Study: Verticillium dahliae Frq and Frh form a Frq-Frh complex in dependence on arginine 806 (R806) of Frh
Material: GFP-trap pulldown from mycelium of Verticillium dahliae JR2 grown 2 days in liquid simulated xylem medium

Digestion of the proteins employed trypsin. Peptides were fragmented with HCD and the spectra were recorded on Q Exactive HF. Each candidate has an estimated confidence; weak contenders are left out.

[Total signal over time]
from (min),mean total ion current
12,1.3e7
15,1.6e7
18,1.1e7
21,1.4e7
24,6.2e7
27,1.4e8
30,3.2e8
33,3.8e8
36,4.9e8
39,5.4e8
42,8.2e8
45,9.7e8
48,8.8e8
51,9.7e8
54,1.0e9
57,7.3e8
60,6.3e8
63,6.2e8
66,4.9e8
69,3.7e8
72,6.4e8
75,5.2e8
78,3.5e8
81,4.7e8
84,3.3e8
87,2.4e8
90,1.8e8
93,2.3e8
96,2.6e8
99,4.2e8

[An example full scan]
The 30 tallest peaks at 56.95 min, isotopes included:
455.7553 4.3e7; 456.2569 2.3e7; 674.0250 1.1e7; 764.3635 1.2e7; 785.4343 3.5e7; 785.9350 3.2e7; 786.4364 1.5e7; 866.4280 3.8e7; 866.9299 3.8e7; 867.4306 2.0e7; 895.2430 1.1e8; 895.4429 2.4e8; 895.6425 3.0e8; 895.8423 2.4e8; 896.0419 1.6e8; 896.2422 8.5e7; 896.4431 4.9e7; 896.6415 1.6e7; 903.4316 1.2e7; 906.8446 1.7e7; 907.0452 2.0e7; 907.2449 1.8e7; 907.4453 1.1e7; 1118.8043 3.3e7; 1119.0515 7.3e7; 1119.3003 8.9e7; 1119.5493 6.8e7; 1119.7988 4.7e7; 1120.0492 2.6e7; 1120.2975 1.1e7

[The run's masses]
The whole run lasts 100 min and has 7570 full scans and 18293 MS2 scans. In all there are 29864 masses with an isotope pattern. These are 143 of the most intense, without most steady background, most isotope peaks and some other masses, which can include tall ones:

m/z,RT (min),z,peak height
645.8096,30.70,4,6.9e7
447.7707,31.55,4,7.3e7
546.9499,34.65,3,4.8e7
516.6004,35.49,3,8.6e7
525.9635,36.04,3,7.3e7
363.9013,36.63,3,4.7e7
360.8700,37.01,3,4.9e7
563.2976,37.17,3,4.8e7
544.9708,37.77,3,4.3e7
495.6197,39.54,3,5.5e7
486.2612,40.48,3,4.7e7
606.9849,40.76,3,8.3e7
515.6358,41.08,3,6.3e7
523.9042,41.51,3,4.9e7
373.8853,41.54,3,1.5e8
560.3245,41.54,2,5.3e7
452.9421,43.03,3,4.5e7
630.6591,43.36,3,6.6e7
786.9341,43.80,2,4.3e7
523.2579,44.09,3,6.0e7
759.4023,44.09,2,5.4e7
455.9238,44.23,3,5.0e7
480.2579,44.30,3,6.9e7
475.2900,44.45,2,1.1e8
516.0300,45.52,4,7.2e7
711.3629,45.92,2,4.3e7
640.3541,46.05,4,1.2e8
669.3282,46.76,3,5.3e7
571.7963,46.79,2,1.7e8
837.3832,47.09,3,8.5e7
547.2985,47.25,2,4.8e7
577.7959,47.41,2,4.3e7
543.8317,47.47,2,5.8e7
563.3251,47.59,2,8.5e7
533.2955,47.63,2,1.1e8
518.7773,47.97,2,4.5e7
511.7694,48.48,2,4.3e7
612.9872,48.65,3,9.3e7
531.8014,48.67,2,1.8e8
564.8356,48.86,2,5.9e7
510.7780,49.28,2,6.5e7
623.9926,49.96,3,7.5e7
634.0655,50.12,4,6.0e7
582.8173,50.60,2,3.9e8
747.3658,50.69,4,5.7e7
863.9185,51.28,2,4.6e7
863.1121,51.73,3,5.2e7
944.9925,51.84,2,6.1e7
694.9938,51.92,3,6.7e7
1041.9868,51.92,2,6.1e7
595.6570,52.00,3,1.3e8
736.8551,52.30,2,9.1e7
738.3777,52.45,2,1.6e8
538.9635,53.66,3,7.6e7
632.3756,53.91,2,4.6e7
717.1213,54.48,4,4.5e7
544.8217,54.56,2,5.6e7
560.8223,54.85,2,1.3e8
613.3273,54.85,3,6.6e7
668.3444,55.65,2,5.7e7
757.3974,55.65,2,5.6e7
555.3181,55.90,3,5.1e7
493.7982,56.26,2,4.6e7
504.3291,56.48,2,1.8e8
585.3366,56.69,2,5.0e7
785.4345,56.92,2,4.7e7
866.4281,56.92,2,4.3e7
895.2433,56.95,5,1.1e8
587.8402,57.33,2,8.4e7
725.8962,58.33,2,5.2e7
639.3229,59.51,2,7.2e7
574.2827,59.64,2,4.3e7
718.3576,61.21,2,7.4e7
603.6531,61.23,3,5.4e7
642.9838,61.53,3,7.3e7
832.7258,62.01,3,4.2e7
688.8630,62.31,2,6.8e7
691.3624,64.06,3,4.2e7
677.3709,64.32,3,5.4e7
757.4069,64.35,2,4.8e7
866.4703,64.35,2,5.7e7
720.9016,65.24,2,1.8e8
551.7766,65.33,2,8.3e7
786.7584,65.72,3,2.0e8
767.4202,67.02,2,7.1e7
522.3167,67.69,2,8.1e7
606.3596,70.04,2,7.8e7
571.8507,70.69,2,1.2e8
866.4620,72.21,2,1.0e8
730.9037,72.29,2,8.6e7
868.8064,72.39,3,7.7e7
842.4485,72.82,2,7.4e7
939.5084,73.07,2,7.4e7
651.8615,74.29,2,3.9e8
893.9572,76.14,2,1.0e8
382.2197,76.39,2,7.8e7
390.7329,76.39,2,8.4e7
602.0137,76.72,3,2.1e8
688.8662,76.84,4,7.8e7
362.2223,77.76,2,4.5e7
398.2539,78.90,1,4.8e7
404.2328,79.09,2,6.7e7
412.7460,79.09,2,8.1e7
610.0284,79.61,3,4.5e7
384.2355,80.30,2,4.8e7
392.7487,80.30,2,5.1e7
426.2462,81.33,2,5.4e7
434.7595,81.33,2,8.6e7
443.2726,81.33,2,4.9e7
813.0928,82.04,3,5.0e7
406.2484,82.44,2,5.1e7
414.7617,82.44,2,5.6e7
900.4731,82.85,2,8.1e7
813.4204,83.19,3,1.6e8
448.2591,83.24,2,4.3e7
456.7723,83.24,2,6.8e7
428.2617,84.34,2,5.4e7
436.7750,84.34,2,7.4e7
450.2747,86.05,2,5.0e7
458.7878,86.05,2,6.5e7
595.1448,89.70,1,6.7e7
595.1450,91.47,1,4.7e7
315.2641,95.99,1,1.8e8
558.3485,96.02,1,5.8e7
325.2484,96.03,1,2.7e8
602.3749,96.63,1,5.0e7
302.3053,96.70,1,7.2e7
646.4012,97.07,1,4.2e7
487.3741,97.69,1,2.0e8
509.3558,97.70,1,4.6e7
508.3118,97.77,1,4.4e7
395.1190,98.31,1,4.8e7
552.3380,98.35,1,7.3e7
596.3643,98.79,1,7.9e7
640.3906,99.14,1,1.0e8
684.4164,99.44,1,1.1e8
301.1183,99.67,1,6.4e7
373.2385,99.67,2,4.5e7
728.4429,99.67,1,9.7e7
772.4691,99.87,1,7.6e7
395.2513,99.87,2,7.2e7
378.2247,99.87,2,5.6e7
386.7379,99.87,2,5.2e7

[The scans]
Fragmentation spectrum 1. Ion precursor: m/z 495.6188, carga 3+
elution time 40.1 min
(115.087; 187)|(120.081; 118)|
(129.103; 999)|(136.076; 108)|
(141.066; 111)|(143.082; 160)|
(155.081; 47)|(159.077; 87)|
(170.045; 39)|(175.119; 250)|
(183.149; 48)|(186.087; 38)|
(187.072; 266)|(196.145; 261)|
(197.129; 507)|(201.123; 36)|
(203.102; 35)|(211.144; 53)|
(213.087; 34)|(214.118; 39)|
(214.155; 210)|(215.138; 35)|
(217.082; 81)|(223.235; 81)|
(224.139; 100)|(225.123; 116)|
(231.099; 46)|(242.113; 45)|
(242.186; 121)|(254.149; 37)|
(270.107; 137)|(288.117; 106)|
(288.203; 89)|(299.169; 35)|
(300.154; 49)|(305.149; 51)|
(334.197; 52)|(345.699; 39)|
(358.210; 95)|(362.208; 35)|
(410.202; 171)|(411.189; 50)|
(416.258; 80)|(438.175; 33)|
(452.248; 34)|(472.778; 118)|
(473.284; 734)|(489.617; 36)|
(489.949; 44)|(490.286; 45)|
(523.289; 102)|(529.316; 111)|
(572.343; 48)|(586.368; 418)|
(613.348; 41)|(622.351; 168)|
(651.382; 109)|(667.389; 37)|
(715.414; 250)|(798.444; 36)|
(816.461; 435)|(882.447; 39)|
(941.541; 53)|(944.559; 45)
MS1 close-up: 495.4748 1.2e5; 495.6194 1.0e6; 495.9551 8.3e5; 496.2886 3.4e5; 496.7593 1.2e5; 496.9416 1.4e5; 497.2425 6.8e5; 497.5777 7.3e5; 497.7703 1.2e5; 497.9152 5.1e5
Ions assigned:
m/z 473.284: y4
m/z 816.461: y7
m/z 586.368: y5
m/z 187.072: GE internal
m/z 175.119: y1
m/z 715.414: y6
m/z 214.155: a2
m/z 410.202: b4-H2O
m/z 622.351: y11²⁺
m/z 242.186: LK internal
m/z 472.778: y8²⁺
m/z 225.123: b2-NH3
m/z 529.316: y9²⁺
m/z 651.382: b6-H2O
m/z 523.289: b5-H2O
m/z 224.139: b2-H2O
m/z 358.210: y6²⁺
m/z 288.203: y2
m/z 159.077: GE-CO internal
m/z 416.258: y3
m/z 411.189: b4-NH3
m/z 300.154: LGE internal
m/z 231.099: TE internal
m/z 490.286: p-NH3³⁺+i
m/z 944.559: y8
m/z 489.949: p-NH3³⁺
m/z 613.348: y11-H2O²⁺
m/z 882.447: b8-NH3
m/z 186.087: GQ internal
m/z 489.617: p-H2O³⁺
m/z 798.444: y7-H2O
m/z 203.102: TE-CO internal
m/z 299.169: b3
m/z 213.087: TE-H2O internal
Peptide call: QLGELKTELGQLR
ID confidence: 99%
Source protein: 60S ribosomal protein L35 (BJF96_g4835, A0AA45AMT9)

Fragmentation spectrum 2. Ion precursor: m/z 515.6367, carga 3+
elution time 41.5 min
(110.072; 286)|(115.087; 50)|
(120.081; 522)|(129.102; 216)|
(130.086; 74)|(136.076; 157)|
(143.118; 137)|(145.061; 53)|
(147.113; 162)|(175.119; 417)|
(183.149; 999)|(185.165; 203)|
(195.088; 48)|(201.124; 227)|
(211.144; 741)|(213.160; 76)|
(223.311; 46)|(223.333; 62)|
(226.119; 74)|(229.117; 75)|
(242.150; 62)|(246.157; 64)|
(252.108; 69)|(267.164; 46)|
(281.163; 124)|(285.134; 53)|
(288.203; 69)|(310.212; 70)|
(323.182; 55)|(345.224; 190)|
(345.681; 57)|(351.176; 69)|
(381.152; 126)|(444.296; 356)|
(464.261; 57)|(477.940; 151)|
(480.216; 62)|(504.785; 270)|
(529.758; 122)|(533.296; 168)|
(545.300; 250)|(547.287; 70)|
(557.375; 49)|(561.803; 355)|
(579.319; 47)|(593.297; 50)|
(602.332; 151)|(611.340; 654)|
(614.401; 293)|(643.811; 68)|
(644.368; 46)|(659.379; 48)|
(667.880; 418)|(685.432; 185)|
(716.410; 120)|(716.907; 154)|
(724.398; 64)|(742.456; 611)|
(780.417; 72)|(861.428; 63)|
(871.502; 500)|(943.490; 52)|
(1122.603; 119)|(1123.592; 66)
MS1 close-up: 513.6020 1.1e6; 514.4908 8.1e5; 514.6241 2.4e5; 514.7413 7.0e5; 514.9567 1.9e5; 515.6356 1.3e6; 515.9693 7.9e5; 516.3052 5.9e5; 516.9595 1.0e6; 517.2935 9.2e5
Ions assigned:
m/z 183.149: a2
m/z 211.144: b2
m/z 611.340: y13²⁺
m/z 742.456: y8
m/z 871.502: y9
m/z 667.880: y14²⁺
m/z 175.119: y1
m/z 444.296: y4
m/z 561.803: y12²⁺
m/z 614.401: y6
m/z 110.072: imm H
m/z 504.785: y10²⁺
m/z 185.165: LV-CO internal
m/z 345.224: y3
m/z 685.432: y7
m/z 533.296: y11²⁺
m/z 716.907: y15²⁺+i
m/z 477.940: y15³⁺
m/z 602.332: y13-H2O²⁺
m/z 381.152: GGHE internal
m/z 716.410: y15²⁺
m/z 1122.603: y12
m/z 213.160: LV internal
m/z 310.212: PLV internal
m/z 351.176: VGGH internal
m/z 252.108: GGH internal
m/z 246.157: y2
m/z 242.150: AGI internal
m/z 557.375: y5
m/z 195.088: GH internal
Peptide call: LPLVGGHEGAGIVVAR
ID confidence: 99%
Source protein: alcohol dehydrogenase (BJF96_g4110, A0A2J8CIU0)

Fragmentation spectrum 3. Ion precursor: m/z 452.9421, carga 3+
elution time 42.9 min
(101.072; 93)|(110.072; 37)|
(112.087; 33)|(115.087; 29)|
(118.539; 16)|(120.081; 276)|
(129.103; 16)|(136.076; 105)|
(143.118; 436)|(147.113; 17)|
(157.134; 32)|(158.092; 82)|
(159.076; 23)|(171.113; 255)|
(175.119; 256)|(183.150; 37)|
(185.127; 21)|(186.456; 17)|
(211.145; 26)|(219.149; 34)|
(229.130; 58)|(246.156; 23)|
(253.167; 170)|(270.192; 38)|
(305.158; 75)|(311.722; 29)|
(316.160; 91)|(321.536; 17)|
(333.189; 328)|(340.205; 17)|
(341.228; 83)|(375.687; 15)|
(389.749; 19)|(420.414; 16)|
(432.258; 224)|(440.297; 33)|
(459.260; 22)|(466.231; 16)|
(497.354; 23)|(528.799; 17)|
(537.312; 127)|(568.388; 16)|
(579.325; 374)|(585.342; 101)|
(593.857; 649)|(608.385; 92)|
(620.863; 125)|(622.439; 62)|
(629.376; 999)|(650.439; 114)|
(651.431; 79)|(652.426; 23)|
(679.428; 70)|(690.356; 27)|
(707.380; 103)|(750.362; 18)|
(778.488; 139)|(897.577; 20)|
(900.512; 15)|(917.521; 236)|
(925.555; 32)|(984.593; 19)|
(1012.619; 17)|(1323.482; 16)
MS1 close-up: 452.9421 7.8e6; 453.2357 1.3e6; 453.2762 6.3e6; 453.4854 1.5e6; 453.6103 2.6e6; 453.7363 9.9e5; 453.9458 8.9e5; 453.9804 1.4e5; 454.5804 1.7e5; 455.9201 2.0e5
Ions assigned:
m/z 629.376: y11²⁺
m/z 593.857: y10²⁺
m/z 143.118: a2
m/z 579.325: y5
m/z 333.189: y3
m/z 120.081: imm F
m/z 175.119: y1
m/z 171.113: b2
m/z 917.521: y8
m/z 432.258: y4
m/z 778.488: b7
m/z 537.312: y9²⁺
m/z 620.863: y11-NH3²⁺
m/z 650.439: b6
m/z 707.380: y6
m/z 585.342: y10-NH3²⁺
m/z 101.072: imm Q
m/z 316.160: y3-NH3
m/z 341.228: ALR internal
m/z 158.092: y1-NH3
m/z 622.439: a6
m/z 229.130: y2-NH3
m/z 270.192: LR internal
m/z 183.150: PL-CO internal
m/z 440.297: b4
m/z 112.087: imm R-NH3
m/z 925.555: b8
m/z 157.134: AL-CO internal
m/z 690.356: y6-NH3
m/z 211.145: PL internal
m/z 246.156: y2
m/z 159.076: SA internal
m/z 459.260: y8²⁺
m/z 185.127: AL internal
m/z 389.749: b7²⁺
m/z 528.799: y9-NH3²⁺
Peptide call: VALRPLQFVSAR
ID confidence: 99%
Source protein: 40S ribosomal protein S7 (BJF96_g3315, A0A2J8D313)

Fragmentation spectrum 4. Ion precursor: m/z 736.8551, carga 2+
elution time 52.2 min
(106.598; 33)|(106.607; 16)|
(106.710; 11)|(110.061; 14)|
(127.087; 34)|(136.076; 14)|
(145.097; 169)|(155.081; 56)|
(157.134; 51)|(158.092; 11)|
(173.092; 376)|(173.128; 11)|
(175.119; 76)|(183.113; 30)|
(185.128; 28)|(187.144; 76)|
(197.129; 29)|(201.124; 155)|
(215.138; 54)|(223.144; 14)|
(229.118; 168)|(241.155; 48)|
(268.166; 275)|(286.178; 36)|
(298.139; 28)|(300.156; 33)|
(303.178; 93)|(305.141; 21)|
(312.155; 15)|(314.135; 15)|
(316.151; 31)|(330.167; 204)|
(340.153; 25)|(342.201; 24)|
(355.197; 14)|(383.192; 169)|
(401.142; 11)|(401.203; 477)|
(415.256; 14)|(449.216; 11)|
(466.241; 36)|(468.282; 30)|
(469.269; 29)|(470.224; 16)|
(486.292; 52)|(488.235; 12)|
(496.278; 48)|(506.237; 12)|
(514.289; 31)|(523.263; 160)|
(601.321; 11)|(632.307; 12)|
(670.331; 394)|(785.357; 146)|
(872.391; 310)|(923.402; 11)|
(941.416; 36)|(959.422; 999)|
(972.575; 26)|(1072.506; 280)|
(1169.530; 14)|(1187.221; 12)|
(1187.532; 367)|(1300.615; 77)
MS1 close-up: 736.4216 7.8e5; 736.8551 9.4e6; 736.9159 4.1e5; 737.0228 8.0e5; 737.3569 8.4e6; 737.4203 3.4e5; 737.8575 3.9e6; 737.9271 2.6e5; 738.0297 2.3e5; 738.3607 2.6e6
Ions assigned:
m/z 959.422: y9
m/z 401.203: b4
m/z 670.331: y6
m/z 173.092: b2
m/z 1187.532: y11
m/z 872.391: y8
m/z 1072.506: y10
m/z 268.166: b3-H2O
m/z 330.167: TLD internal
m/z 145.097: a2
m/z 383.192: b4-H2O
m/z 229.118: LD internal
m/z 523.263: y5
m/z 201.124: IS internal
m/z 785.357: y7
m/z 303.178: y3
m/z 1300.615: y12
m/z 175.119: y1
m/z 187.144: TL-CO internal
m/z 155.081: b2-H2O
m/z 215.138: TL internal
m/z 486.292: a5
m/z 496.278: b5-H2O
m/z 466.241: y4
m/z 286.178: b3
m/z 941.416: y9-H2O
m/z 316.151: DIS internal
m/z 514.289: b5
m/z 183.113: IS-H2O internal
m/z 197.129: TL-H2O internal
m/z 298.139: DIS-H2O internal
m/z 342.201: LDI internal
m/z 312.155: TLD-H2O internal
m/z 136.076: imm Y
m/z 1169.530: y11-H2O
m/z 506.237: y5-NH3
m/z 601.321: b6
m/z 158.092: y1-NH3
m/z 449.216: y4-NH3
m/z 173.128: IS-CO internal
Peptide call: ATLDISSDFGYGAR
ID confidence: 99%
Source protein: peptidylprolyl isomerase (VDGE_00423, A0A444S8M8)

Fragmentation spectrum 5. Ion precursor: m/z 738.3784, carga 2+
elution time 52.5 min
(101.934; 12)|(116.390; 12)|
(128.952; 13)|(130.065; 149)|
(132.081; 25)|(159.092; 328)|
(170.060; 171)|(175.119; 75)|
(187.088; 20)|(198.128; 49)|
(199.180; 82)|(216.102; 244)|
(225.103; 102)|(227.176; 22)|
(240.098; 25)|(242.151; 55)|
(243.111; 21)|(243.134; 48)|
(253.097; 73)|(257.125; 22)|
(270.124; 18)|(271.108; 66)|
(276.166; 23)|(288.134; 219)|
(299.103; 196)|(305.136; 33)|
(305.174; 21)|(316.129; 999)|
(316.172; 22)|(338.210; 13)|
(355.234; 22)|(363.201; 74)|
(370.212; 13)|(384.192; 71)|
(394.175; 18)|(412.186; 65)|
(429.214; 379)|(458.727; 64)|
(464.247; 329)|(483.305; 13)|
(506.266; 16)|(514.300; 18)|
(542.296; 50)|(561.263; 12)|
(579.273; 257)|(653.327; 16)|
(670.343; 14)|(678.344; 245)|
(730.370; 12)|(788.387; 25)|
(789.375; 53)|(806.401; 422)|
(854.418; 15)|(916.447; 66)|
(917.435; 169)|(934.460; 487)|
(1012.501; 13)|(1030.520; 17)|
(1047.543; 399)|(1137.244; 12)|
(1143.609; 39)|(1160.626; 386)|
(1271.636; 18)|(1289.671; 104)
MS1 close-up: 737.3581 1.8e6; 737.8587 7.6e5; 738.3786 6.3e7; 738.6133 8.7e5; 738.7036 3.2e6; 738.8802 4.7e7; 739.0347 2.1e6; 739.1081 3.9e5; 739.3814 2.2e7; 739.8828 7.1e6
Ions assigned:
m/z 316.129: b2
m/z 934.460: y8
m/z 806.401: y7
m/z 1047.543: y9
m/z 1160.626: y10
m/z 429.214: b3
m/z 464.247: y4
m/z 159.092: imm W
m/z 579.273: y5
m/z 678.344: y6
m/z 288.134: a2
m/z 917.435: y8-NH3
m/z 1289.671: y11
m/z 199.180: LL-CO internal
m/z 175.119: y1
m/z 363.201: y3
m/z 916.447: y8-H2O
m/z 458.727: y8-H2O²⁺
m/z 242.151: LQ internal
m/z 789.375: y7-NH3
m/z 542.296: b4
m/z 243.134: EL internal
m/z 1143.609: y10-NH3
m/z 788.387: y7-H2O
m/z 276.166: y2
m/z 355.234: LLQ internal
m/z 227.176: LL internal
m/z 257.125: QQ internal
m/z 514.300: a4
m/z 1030.520: y9-NH3
m/z 653.327: b5-NH3
m/z 1012.501: b8
m/z 561.263: y5-H2O
Peptide call: WELLQQVDTSTR
ID confidence: 99%
Source protein: Keratin, type II cytoskeletal 1 (KRT1, P04264, Homo sapiens) (or a close relative), a common contaminant

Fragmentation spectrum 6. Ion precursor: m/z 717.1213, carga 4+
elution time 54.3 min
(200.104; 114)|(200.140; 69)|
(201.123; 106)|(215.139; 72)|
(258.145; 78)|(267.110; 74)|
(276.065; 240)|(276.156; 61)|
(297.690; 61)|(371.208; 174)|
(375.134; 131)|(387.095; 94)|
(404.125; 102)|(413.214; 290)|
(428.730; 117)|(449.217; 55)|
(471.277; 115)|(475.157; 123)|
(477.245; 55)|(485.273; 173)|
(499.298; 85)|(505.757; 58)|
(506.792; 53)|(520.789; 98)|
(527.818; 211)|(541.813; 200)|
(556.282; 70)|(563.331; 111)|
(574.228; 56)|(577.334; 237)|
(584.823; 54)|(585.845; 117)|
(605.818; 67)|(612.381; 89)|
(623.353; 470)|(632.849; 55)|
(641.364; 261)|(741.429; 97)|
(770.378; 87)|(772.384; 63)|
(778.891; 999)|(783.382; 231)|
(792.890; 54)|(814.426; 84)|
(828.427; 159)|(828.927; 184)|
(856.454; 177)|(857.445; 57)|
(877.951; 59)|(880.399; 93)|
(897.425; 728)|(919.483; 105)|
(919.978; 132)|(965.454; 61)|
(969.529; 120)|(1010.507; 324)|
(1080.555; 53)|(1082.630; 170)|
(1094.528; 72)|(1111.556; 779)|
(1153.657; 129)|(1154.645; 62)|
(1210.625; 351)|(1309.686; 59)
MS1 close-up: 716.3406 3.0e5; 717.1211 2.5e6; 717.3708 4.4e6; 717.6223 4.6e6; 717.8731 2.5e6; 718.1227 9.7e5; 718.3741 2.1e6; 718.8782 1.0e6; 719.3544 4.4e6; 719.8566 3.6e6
Ions assigned:
m/z 778.891: b13²⁺
m/z 1111.556: y9
m/z 897.425: y7
m/z 623.353: y5
m/z 1210.625: y10
m/z 1010.507: y8
m/z 413.214: y3
m/z 641.364: b11²⁺
m/z 276.065: C[Carbamidomethyl]D internal
m/z 577.334: b10²⁺
m/z 783.382: y6
m/z 541.813: b9²⁺
m/z 828.927: b14²⁺+i
m/z 856.454: b7
m/z 371.208: b3
m/z 485.273: b8²⁺
m/z 1082.630: b9
m/z 828.427: b14²⁺
m/z 919.978: b16-NH3²⁺
m/z 375.134: C[Carbamidomethyl]DV internal
m/z 1153.657: b10
m/z 475.157: AQC[Carbamidomethyl]D internal
m/z 969.529: b8
m/z 428.730: b7²⁺
m/z 200.104: AQ internal
m/z 201.123: VT internal
m/z 919.483: b16-H2O²⁺
m/z 404.125: QC[Carbamidomethyl]D internal
m/z 741.429: b6
m/z 880.399: y7-NH3
m/z 612.381: b5
m/z 770.378: b13-NH3²⁺
m/z 499.298: b4
m/z 258.145: y2-H2O
m/z 267.110: HE internal
m/z 1094.528: y9-NH3
m/z 215.139: TI internal
m/z 556.282: y9²⁺
m/z 605.818: y10²⁺
m/z 297.690: b5-H2O²⁺
m/z 276.156: y2
m/z 1309.686: y11
m/z 877.951: b15²⁺
m/z 505.757: y8²⁺
m/z 477.245: PLHE internal
m/z 632.849: b11-NH3²⁺
m/z 449.217: y7²⁺
m/z 792.890: y13²⁺
Peptide call: RVDKLEDLLAQC[Carbamidomethyl]DVVTINC[Carbamidomethyl]PLHEK
ID confidence: 99%
Source protein: Formate dehydrogenase (BJF96_g1329, A0AA44WQ41)

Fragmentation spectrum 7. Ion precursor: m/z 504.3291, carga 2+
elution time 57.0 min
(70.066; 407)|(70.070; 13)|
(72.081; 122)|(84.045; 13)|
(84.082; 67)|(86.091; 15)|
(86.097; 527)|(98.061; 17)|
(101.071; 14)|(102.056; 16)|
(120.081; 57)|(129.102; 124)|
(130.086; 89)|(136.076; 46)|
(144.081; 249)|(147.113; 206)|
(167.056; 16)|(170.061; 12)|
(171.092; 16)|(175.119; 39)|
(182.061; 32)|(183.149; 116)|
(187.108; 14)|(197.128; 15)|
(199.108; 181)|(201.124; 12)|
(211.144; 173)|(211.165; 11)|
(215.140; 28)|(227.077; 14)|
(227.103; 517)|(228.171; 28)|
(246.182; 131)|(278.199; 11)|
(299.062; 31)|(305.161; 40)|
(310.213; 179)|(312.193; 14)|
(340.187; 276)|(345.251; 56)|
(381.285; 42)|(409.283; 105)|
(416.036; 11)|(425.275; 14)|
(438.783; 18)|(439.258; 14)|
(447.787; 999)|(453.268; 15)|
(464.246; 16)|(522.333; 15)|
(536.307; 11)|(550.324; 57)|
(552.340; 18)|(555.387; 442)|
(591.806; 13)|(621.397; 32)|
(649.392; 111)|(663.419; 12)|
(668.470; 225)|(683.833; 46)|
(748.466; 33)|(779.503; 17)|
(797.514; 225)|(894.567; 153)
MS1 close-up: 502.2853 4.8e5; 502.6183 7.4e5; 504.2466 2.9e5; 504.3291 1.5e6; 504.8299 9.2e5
Ions assigned:
m/z 447.787: y8²⁺
m/z 86.097: imm L/I
m/z 227.103: PE internal
m/z 555.387: y5
m/z 70.066: imm P
m/z 340.187: b3
m/z 668.470: y6
m/z 797.514: y7
m/z 147.113: y1
m/z 199.108: PE-CO internal
m/z 310.213: PLV internal
m/z 211.144: b2
m/z 894.567: y8
m/z 246.182: y2
m/z 129.102: y1-H2O
m/z 72.081: imm V
m/z 183.149: a2
m/z 649.392: PEIPLV internal
m/z 409.283: PLVV internal
m/z 130.086: y1-NH3
m/z 84.082: imm K-NH3
m/z 550.324: b5
m/z 345.251: y3
m/z 228.171: y2-H2O
m/z 438.783: y8-H2O²⁺
m/z 779.503: y7-H2O
m/z 102.056: imm E
m/z 453.268: b4
m/z 522.333: a5
m/z 425.275: a4
m/z 312.193: a3
m/z 84.045: imm E-H2O
m/z 278.199: y5²⁺
Peptide call: IPEIPLVVK
ID confidence: 99%
Source protein: Large ribosomal subunit protein uL15 (BJF96_g8253, A0A2J8FAG5)

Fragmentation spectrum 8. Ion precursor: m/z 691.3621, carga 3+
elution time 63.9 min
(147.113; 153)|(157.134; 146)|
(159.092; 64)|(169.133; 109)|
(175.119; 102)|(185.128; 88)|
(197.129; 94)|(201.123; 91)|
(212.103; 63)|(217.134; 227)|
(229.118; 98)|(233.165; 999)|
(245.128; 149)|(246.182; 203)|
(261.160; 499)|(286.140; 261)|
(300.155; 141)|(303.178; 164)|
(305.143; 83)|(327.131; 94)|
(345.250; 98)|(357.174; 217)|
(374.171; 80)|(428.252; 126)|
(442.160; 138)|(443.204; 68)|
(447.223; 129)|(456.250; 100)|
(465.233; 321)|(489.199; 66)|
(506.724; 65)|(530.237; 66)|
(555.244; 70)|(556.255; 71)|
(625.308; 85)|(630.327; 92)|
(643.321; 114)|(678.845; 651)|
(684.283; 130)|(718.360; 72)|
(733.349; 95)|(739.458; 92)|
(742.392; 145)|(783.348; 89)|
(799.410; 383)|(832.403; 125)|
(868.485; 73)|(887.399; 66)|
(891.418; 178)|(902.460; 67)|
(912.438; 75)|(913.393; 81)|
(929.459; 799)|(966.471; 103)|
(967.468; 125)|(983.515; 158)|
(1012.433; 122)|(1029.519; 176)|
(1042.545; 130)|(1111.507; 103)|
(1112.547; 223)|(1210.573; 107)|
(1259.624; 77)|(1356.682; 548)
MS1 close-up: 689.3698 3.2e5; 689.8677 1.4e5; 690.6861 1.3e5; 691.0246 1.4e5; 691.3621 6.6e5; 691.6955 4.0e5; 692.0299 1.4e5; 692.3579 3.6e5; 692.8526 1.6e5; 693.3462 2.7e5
Ions assigned:
m/z 233.165: a2
m/z 678.845: y12²⁺
m/z 1356.682: y12
m/z 261.160: b2
m/z 286.140: DLG internal
m/z 1112.547: y10
m/z 246.182: y2
m/z 983.515: y9
m/z 147.113: y1
m/z 300.155: LAD internal
m/z 447.223: b4
m/z 345.250: y3
m/z 630.327: y11²⁺
m/z 739.458: y7
m/z 374.171: PFE internal
m/z 1259.624: y11
m/z 868.485: y8
m/z 489.199: PFED internal
Peptide call: FLADLGVPFEDEGTHVVVK
ID confidence: 99%
Source protein: Thiamine thiazole synthase (thi4, U6EAH4)

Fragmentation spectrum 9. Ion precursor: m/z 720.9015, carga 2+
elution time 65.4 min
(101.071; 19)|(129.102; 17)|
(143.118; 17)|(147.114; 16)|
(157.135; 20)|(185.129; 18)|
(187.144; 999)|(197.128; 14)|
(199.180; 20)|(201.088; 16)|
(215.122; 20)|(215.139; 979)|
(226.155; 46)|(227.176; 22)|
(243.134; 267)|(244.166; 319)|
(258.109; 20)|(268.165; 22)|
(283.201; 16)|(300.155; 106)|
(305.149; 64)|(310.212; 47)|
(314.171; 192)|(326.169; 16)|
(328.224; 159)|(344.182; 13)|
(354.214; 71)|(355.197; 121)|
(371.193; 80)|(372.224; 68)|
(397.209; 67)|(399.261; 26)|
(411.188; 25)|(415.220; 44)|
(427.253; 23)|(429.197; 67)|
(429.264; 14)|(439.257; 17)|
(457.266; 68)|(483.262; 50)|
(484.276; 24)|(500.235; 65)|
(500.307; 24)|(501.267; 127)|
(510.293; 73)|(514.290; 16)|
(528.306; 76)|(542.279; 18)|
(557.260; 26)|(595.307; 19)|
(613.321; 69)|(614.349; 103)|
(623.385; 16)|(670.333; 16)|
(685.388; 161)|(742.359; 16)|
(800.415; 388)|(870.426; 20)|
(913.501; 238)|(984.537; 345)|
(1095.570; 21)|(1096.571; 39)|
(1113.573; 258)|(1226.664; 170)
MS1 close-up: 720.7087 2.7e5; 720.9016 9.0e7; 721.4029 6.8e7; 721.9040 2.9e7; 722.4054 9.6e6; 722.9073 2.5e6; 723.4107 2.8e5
Ions assigned:
m/z 187.144: a2
m/z 215.139: b2
m/z 800.415: y7
m/z 984.537: y9
m/z 244.166: y2
m/z 243.134: LE internal
m/z 1113.573: y10
m/z 913.501: y8
m/z 314.171: LEA internal
m/z 1226.664: y11
m/z 685.388: y6
m/z 328.224: b3
m/z 501.267: y4
m/z 355.197: y3-NH3
m/z 300.155: AID internal
m/z 614.349: y5
m/z 371.193: IEQ internal
m/z 528.306: b5
m/z 510.293: b5-H2O
m/z 354.214: y3-H2O
m/z 372.224: y3
m/z 457.266: b4
m/z 429.197: EAID internal
m/z 483.262: y4-H2O
m/z 310.212: b3-H2O
m/z 226.155: y2-H2O
m/z 500.307: a5
m/z 427.253: LLEA internal
m/z 227.176: LL internal
m/z 1095.570: y10-H2O
m/z 199.180: LL-CO internal
m/z 258.109: EQ internal
m/z 157.135: AI-CO internal
m/z 101.071: imm Q
m/z 185.129: AI internal
m/z 439.257: b4-H2O
m/z 129.102: y1-H2O
m/z 201.088: EA internal
m/z 147.114: y1
m/z 197.128: b2-H2O
Peptide call: TLLEAIDAIEQPK
ID confidence: 99%
Source protein: Elongation factor 1-alpha (BJF96_g9814, A0AA44WCG4)

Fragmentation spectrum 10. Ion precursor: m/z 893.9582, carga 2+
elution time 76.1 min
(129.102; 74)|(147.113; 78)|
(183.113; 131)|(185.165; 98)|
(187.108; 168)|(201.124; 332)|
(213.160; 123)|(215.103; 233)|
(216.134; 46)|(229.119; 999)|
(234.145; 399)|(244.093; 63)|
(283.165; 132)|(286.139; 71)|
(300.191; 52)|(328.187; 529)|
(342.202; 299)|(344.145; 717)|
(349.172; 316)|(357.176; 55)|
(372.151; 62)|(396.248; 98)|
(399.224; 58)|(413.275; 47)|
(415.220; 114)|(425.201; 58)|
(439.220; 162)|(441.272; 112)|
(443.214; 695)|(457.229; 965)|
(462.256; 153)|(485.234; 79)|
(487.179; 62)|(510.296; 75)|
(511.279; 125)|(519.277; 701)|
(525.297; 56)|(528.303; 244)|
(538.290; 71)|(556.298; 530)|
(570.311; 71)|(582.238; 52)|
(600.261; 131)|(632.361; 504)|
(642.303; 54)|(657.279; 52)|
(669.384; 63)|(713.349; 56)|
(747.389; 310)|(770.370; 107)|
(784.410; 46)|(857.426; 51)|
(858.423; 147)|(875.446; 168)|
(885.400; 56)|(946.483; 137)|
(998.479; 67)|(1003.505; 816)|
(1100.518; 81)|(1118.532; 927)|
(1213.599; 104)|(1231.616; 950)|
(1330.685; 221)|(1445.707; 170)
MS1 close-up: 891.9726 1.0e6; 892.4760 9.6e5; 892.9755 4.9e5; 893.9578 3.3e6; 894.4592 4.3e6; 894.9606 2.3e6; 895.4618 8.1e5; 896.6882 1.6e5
Ions assigned:
m/z 229.119: b2
m/z 457.229: b4
m/z 1231.616: y12
m/z 1118.532: y11
m/z 1003.505: y10
m/z 344.145: DLD internal
m/z 519.277: y5
m/z 443.214: DLDV internal
m/z 556.298: b5
m/z 328.187: LDV internal
m/z 632.361: y6
m/z 234.145: y2
m/z 201.124: a2
m/z 349.172: y3
m/z 747.389: y7
m/z 342.202: b3
m/z 528.303: a5
m/z 215.103: DV internal
m/z 1330.685: y13
m/z 1445.707: y14
m/z 875.446: y8
m/z 187.108: DV-CO internal
m/z 439.220: b4-H2O
m/z 462.256: y4
m/z 858.423: y8-NH3
m/z 946.483: y9
m/z 213.160: VL internal
m/z 441.272: LDVL internal
m/z 1213.599: y12-H2O
m/z 185.165: VL-CO internal
m/z 1100.518: y11-H2O
m/z 147.113: y1
m/z 129.102: y1-H2O
m/z 286.139: LDG internal
m/z 538.290: b5-H2O
m/z 244.093: QD internal
m/z 669.384: b6
m/z 372.151: DGAQ internal
m/z 399.224: DLGL internal
m/z 357.176: QDL internal
m/z 784.410: b7
m/z 216.134: y2-H2O
Peptide call: LDLDVLDGAQDLGLDSK
ID confidence: 99%
Source protein: nitric oxide dioxygenase (BJF96_g9975, A0A2J8EPV9)

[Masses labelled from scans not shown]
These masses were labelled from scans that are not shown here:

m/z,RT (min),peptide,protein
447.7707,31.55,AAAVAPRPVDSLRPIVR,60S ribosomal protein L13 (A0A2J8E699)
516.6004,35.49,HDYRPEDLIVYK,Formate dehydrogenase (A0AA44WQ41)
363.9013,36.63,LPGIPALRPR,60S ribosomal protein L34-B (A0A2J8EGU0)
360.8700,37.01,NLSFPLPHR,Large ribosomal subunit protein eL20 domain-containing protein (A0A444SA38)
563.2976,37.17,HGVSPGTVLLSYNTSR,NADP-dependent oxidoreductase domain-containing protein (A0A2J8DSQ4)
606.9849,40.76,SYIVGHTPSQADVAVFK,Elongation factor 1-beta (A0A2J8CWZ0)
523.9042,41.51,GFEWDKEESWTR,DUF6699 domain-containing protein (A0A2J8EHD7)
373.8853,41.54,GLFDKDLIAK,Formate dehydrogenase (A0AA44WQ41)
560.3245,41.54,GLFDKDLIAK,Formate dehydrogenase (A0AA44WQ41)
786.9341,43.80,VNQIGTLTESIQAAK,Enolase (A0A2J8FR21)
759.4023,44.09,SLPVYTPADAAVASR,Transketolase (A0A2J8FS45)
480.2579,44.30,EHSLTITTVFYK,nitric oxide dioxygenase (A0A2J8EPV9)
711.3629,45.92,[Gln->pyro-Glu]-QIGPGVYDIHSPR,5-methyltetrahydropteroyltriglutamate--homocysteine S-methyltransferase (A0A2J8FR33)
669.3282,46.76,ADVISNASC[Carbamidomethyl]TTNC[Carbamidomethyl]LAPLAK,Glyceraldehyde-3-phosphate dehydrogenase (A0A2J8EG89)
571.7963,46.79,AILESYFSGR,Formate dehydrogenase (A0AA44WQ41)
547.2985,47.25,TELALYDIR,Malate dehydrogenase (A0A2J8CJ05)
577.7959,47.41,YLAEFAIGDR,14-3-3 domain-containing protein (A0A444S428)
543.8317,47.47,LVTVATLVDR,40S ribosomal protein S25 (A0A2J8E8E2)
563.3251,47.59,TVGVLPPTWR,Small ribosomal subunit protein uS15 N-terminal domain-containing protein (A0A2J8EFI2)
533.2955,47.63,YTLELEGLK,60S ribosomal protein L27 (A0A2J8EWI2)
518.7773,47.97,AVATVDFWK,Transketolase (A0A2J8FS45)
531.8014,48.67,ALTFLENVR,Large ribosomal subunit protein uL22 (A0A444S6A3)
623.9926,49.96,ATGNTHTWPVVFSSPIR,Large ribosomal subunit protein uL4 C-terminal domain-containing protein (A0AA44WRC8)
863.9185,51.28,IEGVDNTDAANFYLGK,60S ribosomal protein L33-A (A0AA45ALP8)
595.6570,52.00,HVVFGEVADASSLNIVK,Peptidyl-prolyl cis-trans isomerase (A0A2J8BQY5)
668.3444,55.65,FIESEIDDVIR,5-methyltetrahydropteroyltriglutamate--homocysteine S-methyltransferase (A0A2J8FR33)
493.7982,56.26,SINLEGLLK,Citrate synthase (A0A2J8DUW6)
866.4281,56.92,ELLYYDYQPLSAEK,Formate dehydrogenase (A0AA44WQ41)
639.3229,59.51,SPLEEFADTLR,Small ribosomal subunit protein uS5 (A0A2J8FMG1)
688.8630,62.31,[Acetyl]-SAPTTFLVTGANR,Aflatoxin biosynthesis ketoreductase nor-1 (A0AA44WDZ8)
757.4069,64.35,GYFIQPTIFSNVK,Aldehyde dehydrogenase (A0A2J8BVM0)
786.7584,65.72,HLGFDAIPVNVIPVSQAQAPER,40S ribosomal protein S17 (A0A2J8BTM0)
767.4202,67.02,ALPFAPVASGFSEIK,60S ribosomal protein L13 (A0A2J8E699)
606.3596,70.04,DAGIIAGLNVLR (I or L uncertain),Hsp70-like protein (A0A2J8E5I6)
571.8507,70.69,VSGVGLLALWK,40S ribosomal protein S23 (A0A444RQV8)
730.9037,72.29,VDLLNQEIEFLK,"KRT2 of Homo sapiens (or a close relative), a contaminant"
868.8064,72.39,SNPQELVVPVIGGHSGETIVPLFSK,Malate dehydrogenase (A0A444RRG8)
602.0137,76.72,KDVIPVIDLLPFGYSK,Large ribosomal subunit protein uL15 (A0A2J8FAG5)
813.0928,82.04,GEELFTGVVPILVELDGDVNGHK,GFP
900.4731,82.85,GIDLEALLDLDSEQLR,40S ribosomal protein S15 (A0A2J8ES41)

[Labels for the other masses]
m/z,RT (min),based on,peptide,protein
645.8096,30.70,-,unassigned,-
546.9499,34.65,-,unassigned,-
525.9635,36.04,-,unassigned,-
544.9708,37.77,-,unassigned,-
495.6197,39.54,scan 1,QLGELKTELGQLR,60S ribosomal protein L35 (A0AA45AMT9)
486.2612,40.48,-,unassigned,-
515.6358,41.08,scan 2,LPLVGGHEGAGIVVAR,alcohol dehydrogenase (A0A2J8CIU0)
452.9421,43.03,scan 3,VALRPLQFVSAR,40S ribosomal protein S7 (A0A2J8D313)
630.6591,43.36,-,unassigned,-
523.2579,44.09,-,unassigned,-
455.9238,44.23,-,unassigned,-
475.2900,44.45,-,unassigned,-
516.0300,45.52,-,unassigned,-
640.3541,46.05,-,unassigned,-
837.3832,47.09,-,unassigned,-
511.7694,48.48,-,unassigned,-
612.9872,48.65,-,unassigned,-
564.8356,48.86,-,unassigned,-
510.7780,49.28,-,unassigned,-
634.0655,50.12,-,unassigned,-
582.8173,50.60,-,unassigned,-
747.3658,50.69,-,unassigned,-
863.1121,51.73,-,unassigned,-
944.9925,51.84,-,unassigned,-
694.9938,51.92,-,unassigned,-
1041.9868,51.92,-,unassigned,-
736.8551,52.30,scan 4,ATLDISSDFGYGAR,peptidylprolyl isomerase (A0A444S8M8)
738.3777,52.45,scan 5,WELLQQVDTSTR,"KRT1 of Homo sapiens (or a close relative), a contaminant"
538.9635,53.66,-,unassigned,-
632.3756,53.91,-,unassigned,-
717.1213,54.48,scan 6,RVDKLEDLLAQC[Carbamidomethyl]DVVTINC[Carbamidomethyl]PLHEK,Formate dehydrogenase (A0AA44WQ41)
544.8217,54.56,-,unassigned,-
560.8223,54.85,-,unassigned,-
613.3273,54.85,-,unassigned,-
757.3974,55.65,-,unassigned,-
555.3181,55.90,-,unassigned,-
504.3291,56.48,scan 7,IPEIPLVVK,Large ribosomal subunit protein uL15 (A0A2J8FAG5)
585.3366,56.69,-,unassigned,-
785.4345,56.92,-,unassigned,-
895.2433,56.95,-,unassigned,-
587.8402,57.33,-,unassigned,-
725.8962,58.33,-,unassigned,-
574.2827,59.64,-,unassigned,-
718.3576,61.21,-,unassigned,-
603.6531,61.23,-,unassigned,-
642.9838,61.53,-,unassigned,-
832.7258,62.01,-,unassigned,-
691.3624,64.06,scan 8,FLADLGVPFEDEGTHVVVK,thi4
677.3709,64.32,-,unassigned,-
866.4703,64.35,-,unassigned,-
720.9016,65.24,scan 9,TLLEAIDAIEQPK,Elongation factor 1-alpha (A0AA44WCG4)
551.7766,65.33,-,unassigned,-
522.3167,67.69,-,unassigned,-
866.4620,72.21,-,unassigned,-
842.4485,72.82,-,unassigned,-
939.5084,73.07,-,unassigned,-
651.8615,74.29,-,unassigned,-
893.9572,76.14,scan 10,LDLDVLDGAQDLGLDSK,nitric oxide dioxygenase (A0A2J8EPV9)
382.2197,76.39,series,"likely an ethoxylated polymer, in a series with steps of C2H4O",-
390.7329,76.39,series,"likely an ethoxylated polymer, in a series with steps of C2H4O",-
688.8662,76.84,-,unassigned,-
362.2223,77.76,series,"likely an ethoxylated polymer, in a series with steps of C2H4O",-
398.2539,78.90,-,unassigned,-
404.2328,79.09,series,"likely an ethoxylated polymer, in a series with steps of C2H4O",-
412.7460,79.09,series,"likely an ethoxylated polymer, in a series with steps of C2H4O",-
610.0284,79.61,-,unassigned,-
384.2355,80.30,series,"likely an ethoxylated polymer, in a series with steps of C2H4O",-
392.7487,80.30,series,"likely an ethoxylated polymer, in a series with steps of C2H4O",-
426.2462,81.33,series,"likely an ethoxylated polymer, in a series with steps of C2H4O",-
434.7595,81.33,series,"likely an ethoxylated polymer, in a series with steps of C2H4O",-
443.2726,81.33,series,"likely an ethoxylated polymer, in a series with steps of C2H4O",-
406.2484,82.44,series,"likely an ethoxylated polymer, in a series with steps of C2H4O",-
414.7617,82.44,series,"likely an ethoxylated polymer, in a series with steps of C2H4O",-
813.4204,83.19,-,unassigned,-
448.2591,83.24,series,"likely an ethoxylated polymer, in a series with steps of C2H4O",-
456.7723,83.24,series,"likely an ethoxylated polymer, in a series with steps of C2H4O",-
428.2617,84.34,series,"likely an ethoxylated polymer, in a series with steps of C2H4O",-
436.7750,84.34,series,"likely an ethoxylated polymer, in a series with steps of C2H4O",-
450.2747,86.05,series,"likely an ethoxylated polymer, in a series with steps of C2H4O",-
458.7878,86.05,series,"likely an ethoxylated polymer, in a series with steps of C2H4O",-
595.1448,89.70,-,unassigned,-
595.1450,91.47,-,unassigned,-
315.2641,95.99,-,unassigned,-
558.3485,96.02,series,"likely an ethoxylated polymer, in a series with steps of C2H4O",-
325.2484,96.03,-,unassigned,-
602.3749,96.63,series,"likely an ethoxylated polymer, in a series with steps of C2H4O",-
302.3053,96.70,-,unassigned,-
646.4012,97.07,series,"likely an ethoxylated polymer, in a series with steps of C2H4O",-
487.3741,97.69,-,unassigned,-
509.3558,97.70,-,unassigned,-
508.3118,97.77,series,"likely an ethoxylated polymer, in a series with steps of C2H4O",-
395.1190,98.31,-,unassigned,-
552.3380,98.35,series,"likely an ethoxylated polymer, in a series with steps of C2H4O",-
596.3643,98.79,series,"likely an ethoxylated polymer, in a series with steps of C2H4O",-
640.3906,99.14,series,"likely an ethoxylated polymer, in a series with steps of C2H4O",-
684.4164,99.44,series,"likely an ethoxylated polymer, in a series with steps of C2H4O",-
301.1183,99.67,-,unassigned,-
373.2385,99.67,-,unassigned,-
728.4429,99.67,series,"likely an ethoxylated polymer, in a series with steps of C2H4O",-
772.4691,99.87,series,"likely an ethoxylated polymer, in a series with steps of C2H4O",-
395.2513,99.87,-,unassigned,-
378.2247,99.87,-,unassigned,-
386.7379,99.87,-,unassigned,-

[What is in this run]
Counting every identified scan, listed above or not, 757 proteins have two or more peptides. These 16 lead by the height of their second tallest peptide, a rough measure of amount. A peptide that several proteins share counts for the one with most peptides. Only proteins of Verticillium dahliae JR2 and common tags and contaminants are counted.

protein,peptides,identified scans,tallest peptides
"Large ribosomal subunit protein uL15 (BJF96_g8253, A0A2J8FAG5)",12,21,3.0e8 2.1e8 1.8e8
"Formate dehydrogenase (BJF96_g1329, A0AA44WQ41)",15,34,1.7e8 1.5e8 8.6e7
"Keratin, type II cytoskeletal 1 (KRT1, P04264, Homo sapiens), a common contaminant",21,37,1.6e8 1.3e8 8.4e7
"nitric oxide dioxygenase (BJF96_g9975, A0A2J8EPV9)",18,30,1.2e8 1.0e8 6.9e7
"Glyceraldehyde-3-phosphate dehydrogenase (BJF96_g223, A0A2J8EG89)",15,26,1.8e8 1.0e8 5.3e7
"Keratin, type II cytoskeletal 2 epidermal (KRT2, P35908, Homo sapiens), a common contaminant",23,32,1.6e8 8.6e7 4.6e7
"Large ribosomal subunit protein uL4 C-terminal domain-containing protein (BJF96_g1347, A0AA44WRC8)",15,24,1.1e8 8.6e7 7.5e7
"Elongation factor 1-alpha (BJF96_g9814, A0AA44WCG4)",10,31,1.8e8 7.7e7 1.6e7
"Malate dehydrogenase (VDGE_06317, A0A444RRG8)",12,20,9.2e7 7.7e7 4.1e7
"60S ribosomal protein L13 (BJF96_g9689, A0A2J8E699)",8,13,7.3e7 7.1e7 2.4e7
"Keratin, type I cytoskeletal 10 (KRT10, P13645, Homo sapiens), a common contaminant",21,36,1.0e8 6.8e7 5.9e7
"Gfo/Idh/MocA-like oxidoreductase N-terminal domain-containing protein (BJF96_g6071, A0A2J8C1F0)",14,20,6.9e7 6.6e7 5.5e7
"Nucleoside diphosphate kinase (BJF96_g9368, A0AA44WAW7)",5,7,1.1e8 6.5e7 3.6e7
"peptidylprolyl isomerase (VDGE_00423, A0A444S8M8)",6,10,9.1e7 6.4e7 5.4e6
"alcohol dehydrogenase (BJF96_g4110, A0A2J8CIU0)",12,19,6.3e7 6.1e7 2.8e7
"Transaldolase (BJF96_g5255, A0A444RSW9)",13,19,7.9e7 5.9e7 2.9e7